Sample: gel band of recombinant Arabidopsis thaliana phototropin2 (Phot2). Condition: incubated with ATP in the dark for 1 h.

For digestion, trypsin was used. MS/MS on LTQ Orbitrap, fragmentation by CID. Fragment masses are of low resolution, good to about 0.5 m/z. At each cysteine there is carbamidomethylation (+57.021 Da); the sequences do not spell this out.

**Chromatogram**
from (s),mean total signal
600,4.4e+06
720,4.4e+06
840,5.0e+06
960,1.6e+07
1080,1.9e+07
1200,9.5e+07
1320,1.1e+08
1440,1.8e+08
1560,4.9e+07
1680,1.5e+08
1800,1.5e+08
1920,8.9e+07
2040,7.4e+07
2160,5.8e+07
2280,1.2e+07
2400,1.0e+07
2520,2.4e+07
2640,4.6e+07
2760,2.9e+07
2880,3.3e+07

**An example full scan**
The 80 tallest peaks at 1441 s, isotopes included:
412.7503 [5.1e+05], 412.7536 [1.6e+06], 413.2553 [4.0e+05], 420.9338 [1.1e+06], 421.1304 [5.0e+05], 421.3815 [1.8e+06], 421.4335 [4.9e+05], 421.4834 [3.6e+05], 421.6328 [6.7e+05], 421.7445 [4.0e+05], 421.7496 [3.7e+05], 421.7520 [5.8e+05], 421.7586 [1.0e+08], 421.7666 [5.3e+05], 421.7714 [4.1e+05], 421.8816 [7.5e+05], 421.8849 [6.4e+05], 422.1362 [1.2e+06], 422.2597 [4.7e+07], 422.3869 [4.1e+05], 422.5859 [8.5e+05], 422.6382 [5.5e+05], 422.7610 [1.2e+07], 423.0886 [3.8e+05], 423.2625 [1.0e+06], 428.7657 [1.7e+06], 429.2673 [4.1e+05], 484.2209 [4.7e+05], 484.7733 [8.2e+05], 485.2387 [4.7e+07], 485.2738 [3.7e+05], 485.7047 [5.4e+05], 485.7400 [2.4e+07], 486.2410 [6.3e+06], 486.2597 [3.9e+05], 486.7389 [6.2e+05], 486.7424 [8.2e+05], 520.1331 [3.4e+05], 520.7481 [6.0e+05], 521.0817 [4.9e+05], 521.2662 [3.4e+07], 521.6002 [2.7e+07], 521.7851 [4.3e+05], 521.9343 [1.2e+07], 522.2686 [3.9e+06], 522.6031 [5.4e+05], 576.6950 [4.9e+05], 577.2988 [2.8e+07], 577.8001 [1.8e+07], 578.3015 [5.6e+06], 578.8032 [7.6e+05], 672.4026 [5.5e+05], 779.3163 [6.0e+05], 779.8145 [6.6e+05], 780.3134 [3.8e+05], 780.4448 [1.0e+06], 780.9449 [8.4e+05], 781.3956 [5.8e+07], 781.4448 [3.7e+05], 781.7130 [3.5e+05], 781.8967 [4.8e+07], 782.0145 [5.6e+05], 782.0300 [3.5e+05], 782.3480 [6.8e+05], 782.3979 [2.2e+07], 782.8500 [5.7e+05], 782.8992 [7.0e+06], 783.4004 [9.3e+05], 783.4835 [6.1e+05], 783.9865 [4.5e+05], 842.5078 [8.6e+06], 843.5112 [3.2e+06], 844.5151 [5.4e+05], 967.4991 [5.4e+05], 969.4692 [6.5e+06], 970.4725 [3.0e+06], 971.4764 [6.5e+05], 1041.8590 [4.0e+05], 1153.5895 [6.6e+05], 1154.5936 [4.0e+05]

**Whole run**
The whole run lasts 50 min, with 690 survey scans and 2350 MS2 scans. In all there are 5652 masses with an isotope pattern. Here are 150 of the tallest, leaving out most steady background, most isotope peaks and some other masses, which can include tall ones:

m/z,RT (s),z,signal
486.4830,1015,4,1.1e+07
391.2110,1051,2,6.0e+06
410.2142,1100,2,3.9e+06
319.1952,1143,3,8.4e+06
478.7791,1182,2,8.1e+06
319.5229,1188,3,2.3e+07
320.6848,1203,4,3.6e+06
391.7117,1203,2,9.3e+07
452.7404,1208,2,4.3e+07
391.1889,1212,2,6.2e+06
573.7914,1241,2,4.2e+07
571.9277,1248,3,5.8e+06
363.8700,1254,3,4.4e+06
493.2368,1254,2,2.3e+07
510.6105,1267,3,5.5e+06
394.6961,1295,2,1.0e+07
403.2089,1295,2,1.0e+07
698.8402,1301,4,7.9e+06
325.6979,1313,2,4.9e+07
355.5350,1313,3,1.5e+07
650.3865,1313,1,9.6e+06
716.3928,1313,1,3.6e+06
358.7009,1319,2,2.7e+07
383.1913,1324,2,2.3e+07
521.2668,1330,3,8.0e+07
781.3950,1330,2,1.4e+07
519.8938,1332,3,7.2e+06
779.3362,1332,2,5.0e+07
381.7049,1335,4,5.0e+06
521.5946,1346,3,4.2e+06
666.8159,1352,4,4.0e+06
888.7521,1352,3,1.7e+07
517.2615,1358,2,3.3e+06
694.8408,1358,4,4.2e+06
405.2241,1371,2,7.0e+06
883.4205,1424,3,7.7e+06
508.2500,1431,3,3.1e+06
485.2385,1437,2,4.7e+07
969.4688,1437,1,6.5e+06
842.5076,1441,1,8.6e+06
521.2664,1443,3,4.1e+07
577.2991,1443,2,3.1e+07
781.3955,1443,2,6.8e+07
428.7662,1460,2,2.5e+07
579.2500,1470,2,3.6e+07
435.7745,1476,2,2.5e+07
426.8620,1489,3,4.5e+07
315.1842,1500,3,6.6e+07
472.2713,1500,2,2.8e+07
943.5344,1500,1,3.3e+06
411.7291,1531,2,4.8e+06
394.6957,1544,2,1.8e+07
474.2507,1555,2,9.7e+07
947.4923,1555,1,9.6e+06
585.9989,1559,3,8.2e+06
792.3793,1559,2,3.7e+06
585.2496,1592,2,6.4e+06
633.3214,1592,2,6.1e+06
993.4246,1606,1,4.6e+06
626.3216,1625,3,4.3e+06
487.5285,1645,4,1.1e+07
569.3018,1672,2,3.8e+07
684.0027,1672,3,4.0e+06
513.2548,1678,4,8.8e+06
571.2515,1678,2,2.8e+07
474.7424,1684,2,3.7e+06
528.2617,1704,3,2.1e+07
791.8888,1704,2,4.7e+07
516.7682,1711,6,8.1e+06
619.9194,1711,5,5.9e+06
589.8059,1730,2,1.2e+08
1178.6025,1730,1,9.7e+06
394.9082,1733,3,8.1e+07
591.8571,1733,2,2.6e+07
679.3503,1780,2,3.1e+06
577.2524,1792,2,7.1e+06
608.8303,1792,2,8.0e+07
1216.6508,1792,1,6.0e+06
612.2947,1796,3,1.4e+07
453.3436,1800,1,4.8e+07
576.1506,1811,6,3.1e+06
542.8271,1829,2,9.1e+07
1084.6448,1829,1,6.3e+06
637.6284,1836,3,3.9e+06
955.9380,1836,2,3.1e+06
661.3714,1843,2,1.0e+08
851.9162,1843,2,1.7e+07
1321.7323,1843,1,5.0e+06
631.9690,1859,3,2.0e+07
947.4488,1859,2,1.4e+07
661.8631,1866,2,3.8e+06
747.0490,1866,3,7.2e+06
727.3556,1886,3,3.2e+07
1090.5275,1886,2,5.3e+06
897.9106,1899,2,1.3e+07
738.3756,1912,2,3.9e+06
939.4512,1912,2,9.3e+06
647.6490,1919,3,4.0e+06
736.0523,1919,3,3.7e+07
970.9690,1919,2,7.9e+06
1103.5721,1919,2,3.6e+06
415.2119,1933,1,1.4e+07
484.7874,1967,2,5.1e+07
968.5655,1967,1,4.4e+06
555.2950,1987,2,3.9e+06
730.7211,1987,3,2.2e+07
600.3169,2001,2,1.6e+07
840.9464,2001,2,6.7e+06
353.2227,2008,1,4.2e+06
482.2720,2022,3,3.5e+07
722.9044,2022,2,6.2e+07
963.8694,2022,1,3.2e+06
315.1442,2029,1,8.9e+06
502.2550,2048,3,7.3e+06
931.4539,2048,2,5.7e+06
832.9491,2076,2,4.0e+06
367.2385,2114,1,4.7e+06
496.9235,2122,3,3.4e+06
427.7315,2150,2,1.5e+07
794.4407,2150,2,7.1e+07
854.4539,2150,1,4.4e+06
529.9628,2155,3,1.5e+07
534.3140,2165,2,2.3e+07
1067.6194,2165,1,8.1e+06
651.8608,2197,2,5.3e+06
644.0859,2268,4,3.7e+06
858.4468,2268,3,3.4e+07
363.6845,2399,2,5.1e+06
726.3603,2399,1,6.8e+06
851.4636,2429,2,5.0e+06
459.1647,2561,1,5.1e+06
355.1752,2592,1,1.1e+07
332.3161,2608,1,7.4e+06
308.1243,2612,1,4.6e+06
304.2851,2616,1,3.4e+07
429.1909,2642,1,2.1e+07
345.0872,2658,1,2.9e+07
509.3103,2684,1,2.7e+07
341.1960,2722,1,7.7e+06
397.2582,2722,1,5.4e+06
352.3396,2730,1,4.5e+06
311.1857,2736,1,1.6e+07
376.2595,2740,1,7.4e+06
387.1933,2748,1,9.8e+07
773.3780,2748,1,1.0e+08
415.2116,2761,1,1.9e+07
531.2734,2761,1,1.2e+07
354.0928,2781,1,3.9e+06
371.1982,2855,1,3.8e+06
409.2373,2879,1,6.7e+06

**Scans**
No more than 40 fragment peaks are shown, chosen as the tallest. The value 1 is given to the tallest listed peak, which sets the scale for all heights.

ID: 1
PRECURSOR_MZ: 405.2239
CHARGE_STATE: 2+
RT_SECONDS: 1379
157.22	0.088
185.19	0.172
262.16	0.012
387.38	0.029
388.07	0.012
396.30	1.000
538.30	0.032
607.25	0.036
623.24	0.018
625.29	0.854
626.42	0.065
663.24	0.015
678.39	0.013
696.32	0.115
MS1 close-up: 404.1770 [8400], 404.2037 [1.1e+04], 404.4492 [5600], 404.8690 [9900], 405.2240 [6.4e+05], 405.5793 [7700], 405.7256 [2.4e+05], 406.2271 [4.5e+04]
Peptide: LASYLDK - secure, 99%
Source protein: Keratin, type I cytoskeletal 10 (KRT10, P13645, Homo sapiens) (or a close relative), a common contaminant
Assigned peaks: parent-H2O^2 (396.30), y5 (625.29), b2 (185.19), y6 (696.32), a2 (157.22), y5 13C (626.42), y5-H2O (607.25), y4 (538.30), b6 (663.24), y6-H2O (678.39), y2 (262.16)

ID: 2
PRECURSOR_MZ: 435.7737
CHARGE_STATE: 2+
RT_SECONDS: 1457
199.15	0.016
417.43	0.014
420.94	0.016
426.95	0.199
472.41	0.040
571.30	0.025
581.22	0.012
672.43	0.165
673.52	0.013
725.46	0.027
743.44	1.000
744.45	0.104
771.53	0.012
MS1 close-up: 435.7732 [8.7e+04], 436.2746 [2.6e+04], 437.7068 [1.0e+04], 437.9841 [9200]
Peptide: VVSLSIPR - probable, 85%
Source protein: Receptor protein kinase-like protein ZAR1 (ZAR1, Q9ZU46)
Assigned peaks: parent-H2O^2 (426.95), y6 (672.43), y4 (472.41), a6 (571.30), b2 (199.15), y6 13C (673.52)

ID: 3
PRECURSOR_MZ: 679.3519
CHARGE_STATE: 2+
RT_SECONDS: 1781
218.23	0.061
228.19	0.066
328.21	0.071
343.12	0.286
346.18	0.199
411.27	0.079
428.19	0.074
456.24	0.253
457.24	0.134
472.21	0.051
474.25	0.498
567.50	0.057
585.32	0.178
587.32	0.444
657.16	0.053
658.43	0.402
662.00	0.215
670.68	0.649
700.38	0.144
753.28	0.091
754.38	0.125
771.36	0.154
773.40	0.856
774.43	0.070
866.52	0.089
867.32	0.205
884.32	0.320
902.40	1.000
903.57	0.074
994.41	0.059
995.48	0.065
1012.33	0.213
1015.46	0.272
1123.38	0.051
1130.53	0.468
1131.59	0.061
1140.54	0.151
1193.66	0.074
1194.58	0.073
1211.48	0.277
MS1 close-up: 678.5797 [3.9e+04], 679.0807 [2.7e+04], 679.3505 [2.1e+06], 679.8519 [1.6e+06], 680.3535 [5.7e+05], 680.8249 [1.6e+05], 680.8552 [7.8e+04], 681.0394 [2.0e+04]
Peptide: LNDLEDALQQAK - secure, 99%
Source protein: Keratin, type II cytoskeletal 1 (KRT1, P04264, Homo sapiens) (or a close relative), a common contaminant
Assigned peaks: y8 (902.40), y7 (773.40), parent-H2O^2 (670.68), y4 (474.25), y10 (1130.53), y5 (587.32), y6 (658.43), b8 (884.32), b3 (343.12), b11 (1211.48), y9 (1015.46), b4 (456.24), b9 (1012.33), b8-NH3 (867.32), y3 (346.18), b5 (585.32), b7 (771.36), b10 (1140.54), b6 (700.38), b7-NH3 (754.38), b7-H2O (753.28), b8-H2O (866.52), b11-H2O (1193.66), y8 13C (903.57), a4 (428.19), y3-H2O (328.21), y7 13C (774.43), b2 (228.19), b9-NH3 (995.48), y10 13C (1131.59), y2 (218.23), b9-H2O (994.41), b10-NH3 (1123.38)

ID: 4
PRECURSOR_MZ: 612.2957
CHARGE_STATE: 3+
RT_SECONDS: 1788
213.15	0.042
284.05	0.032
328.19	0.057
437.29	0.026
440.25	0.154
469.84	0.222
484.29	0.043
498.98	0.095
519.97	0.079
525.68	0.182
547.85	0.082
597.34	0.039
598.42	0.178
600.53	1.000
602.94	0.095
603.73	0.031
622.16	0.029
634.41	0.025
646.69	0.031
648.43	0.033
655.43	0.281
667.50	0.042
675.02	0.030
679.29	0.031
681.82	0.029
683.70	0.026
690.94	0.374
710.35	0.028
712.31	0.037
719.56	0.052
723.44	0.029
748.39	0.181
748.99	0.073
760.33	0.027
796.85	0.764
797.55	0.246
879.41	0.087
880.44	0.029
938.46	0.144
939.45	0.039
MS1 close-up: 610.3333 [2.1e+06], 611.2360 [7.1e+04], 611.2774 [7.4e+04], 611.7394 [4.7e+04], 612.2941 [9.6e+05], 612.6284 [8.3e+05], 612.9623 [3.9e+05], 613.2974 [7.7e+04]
Peptide: ELPDANTRPEDLWAAH - secure, 99%
Source protein: Phototropin-2 (PHOT2, P93025)
Assigned peaks: y14^2 (796.85), y12^2 (690.94), y11^2 (655.43), y8^2 (469.84), y13^2 (748.39), y10^2 (598.42), b8-H2O^2 (440.25), y8 (938.46), b8-H2O (879.41), y9^2 (547.85), y4 (484.29), y8 13C (939.45), y5 (597.34), y6 (712.31), b7-H2O (723.44)

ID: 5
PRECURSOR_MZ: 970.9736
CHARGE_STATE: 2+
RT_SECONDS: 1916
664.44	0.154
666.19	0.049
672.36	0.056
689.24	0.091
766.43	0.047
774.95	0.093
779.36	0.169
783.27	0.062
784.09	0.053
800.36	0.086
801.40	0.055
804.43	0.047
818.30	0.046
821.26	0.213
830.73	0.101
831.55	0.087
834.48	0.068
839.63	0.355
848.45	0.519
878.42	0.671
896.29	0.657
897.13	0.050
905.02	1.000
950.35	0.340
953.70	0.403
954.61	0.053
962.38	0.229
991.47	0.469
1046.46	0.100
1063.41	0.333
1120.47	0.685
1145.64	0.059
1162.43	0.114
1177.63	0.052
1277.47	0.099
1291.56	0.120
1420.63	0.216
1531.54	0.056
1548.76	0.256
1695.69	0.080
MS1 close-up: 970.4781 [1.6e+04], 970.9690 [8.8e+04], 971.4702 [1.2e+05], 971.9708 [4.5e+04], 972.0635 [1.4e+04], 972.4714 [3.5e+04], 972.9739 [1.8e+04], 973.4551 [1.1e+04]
Peptide: LGEHNIDVLEGNEQFIN - secure, 99%
Source protein: Trypsin (P00761, Sus scrofa), a common contaminant
Assigned peaks: b16^2 (905.02), b10 (1120.47), b8 (878.42), b15^2 (848.45), b9 (991.47), y8 (950.35), y9 (1063.41), b14 (1548.76), b13 (1420.63), y7 (821.26), b7 (779.36), b6 (664.44), b12 (1291.56), y10 (1162.43), y9-NH3 (1046.46), y11 (1277.47), b14^2 (774.95), b15 (1695.69), b14-NH3 (1531.54), b11 (1177.63), y7-NH3 (804.43)

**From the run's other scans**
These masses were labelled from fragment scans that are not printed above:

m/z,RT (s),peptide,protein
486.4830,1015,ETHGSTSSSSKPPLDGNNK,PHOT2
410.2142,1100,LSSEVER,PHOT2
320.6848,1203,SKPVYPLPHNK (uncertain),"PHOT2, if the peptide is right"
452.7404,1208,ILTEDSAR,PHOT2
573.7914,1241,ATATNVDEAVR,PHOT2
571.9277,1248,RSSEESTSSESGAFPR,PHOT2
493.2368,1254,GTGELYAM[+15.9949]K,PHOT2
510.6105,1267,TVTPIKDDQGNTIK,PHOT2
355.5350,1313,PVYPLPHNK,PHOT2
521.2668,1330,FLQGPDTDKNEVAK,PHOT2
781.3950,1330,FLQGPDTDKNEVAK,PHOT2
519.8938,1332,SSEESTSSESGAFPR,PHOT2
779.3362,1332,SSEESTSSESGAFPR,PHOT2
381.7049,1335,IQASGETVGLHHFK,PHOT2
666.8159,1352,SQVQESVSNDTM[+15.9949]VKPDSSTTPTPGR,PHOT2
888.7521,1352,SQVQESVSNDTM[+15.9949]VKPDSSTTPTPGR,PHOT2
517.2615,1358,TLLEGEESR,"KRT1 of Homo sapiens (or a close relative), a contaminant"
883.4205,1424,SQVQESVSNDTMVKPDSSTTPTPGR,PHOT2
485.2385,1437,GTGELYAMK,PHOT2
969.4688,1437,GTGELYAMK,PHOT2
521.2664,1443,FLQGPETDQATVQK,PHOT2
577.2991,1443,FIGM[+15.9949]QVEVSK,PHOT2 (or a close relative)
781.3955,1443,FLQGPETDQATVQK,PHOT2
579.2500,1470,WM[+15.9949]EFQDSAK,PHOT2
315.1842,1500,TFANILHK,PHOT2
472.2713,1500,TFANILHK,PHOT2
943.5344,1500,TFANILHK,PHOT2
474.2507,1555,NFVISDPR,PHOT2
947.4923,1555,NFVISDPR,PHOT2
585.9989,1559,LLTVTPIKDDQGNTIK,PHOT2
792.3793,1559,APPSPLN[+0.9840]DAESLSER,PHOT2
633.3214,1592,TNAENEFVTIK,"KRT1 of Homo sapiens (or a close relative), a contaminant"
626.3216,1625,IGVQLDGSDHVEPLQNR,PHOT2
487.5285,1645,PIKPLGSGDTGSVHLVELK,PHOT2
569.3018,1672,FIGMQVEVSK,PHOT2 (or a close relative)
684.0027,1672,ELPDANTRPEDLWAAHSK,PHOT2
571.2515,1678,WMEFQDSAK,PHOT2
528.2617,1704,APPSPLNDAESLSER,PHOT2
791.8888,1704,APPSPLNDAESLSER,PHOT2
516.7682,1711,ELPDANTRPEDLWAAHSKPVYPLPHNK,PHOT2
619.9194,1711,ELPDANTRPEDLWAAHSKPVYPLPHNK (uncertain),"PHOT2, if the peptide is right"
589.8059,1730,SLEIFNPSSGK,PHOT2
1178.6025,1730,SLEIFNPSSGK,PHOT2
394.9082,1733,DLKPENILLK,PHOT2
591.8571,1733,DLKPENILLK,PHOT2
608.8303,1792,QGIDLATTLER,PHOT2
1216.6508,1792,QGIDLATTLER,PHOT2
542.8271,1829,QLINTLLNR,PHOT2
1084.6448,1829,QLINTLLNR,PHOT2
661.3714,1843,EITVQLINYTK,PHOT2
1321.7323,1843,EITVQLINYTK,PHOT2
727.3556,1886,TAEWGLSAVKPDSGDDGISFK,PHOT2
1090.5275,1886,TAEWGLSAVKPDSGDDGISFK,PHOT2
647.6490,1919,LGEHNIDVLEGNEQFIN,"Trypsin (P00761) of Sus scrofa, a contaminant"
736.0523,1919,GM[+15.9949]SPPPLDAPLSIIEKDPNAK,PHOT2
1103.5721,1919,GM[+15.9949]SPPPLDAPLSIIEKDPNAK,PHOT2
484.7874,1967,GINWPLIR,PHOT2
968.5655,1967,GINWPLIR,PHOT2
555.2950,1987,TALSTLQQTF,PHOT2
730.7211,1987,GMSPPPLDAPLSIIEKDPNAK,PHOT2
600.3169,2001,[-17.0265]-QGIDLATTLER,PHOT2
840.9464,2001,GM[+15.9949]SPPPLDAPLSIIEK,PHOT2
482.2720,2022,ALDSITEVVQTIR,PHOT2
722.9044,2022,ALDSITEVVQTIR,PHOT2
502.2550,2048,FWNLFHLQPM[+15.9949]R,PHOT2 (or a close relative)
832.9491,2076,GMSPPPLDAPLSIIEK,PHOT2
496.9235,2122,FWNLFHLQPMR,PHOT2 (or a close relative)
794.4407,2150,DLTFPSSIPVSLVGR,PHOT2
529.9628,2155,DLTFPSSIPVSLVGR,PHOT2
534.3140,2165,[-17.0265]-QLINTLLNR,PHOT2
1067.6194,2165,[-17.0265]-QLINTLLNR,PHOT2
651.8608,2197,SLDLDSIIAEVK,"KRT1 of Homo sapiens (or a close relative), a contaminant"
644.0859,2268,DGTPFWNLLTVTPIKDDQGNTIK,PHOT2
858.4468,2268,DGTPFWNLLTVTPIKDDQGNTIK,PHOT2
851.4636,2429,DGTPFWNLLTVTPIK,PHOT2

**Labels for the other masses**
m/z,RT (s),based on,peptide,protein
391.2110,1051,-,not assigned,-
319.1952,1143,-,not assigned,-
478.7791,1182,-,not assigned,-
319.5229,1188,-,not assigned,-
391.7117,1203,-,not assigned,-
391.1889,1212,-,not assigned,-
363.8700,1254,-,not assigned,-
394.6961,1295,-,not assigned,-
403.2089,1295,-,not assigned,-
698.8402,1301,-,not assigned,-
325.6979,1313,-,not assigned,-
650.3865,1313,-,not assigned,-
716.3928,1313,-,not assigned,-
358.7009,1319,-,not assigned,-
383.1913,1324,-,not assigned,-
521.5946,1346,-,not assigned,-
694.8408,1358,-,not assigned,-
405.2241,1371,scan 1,LASYLDK,"KRT10 of Homo sapiens (or a close relative), a contaminant"
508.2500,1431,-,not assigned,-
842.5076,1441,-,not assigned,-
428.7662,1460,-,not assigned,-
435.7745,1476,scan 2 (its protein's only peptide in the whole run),VVSLSIPR,ZAR1 (rests on one peptide)
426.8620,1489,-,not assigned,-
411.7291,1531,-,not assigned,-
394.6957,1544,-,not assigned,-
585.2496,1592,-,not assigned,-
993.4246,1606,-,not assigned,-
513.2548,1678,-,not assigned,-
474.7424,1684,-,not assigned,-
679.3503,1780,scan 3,LNDLEDALQQAK,"KRT1 of Homo sapiens (or a close relative), a contaminant"
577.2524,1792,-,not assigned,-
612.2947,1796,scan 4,ELPDANTRPEDLWAAH,PHOT2
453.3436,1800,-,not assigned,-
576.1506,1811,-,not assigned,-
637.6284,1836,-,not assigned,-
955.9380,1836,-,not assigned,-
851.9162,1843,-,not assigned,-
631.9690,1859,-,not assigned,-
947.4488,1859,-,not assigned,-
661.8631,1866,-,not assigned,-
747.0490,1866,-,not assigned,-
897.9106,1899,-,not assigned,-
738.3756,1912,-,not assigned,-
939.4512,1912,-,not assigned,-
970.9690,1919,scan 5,LGEHNIDVLEGNEQFIN,"Trypsin (P00761) of Sus scrofa, a contaminant"
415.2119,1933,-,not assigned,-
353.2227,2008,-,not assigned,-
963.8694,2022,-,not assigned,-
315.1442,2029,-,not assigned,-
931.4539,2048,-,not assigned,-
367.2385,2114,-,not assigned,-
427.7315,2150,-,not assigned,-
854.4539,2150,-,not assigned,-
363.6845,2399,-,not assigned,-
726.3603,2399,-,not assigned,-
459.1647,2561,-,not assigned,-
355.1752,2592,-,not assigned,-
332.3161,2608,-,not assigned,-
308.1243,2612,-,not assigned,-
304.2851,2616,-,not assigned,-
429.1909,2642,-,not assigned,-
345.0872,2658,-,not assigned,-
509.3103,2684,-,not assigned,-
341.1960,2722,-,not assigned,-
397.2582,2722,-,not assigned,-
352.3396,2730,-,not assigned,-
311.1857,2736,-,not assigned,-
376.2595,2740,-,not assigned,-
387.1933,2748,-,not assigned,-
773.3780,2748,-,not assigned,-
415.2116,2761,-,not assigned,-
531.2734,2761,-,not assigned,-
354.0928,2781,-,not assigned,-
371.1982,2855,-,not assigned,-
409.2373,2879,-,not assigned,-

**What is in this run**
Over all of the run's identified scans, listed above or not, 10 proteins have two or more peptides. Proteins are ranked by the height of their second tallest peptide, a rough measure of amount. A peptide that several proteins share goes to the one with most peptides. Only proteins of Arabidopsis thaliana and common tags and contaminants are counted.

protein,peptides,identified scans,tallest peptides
"Phototropin-2 (PHOT2, P93025)",130,652,1.2e+08 1.0e+08 9.7e+07
"Trypsin (P00761, Sus scrofa), a common contaminant",14,37,1.0e+08 7.9e+06 2.2e+06
"Keratin, type II cytoskeletal 1 (KRT1, P04264, Homo sapiens), a common contaminant",33,71,9.0e+06 6.6e+06 6.1e+06
"Keratin, type I cytoskeletal 10 (KRT10, P13645, Homo sapiens), a common contaminant",23,44,7.0e+06 3.9e+06 3.3e+06
"Keratin, type I cytoskeletal 9 (KRT9, P35527, Homo sapiens), a common contaminant",25,56,3.4e+06 2.9e+06 2.8e+06
"Keratin, type II cytoskeletal 5 (KRT5, P13647, Homo sapiens), a common contaminant",11,16,9.9e+05 9.5e+05 8.5e+05
"Keratin, type II cytoskeletal 2 epidermal (KRT2, P35908, Homo sapiens), a common contaminant",14,24,1.8e+06 7.3e+05 6.5e+05
"Keratin, type I cytoskeletal 14 (KRT14, P02533, Homo sapiens), a common contaminant",13,15,8.3e+05 6.0e+05 4.1e+05
"Keratin, type II cytoskeletal 6A (KRT6A, P02538, Homo sapiens), a common contaminant",7,7,5.1e+05 3.7e+05 2.5e+05
"Keratin, type I cytoskeletal 16 (KRT16, P08779, Homo sapiens), a common contaminant",2,2,3.9e+05 2.4e+05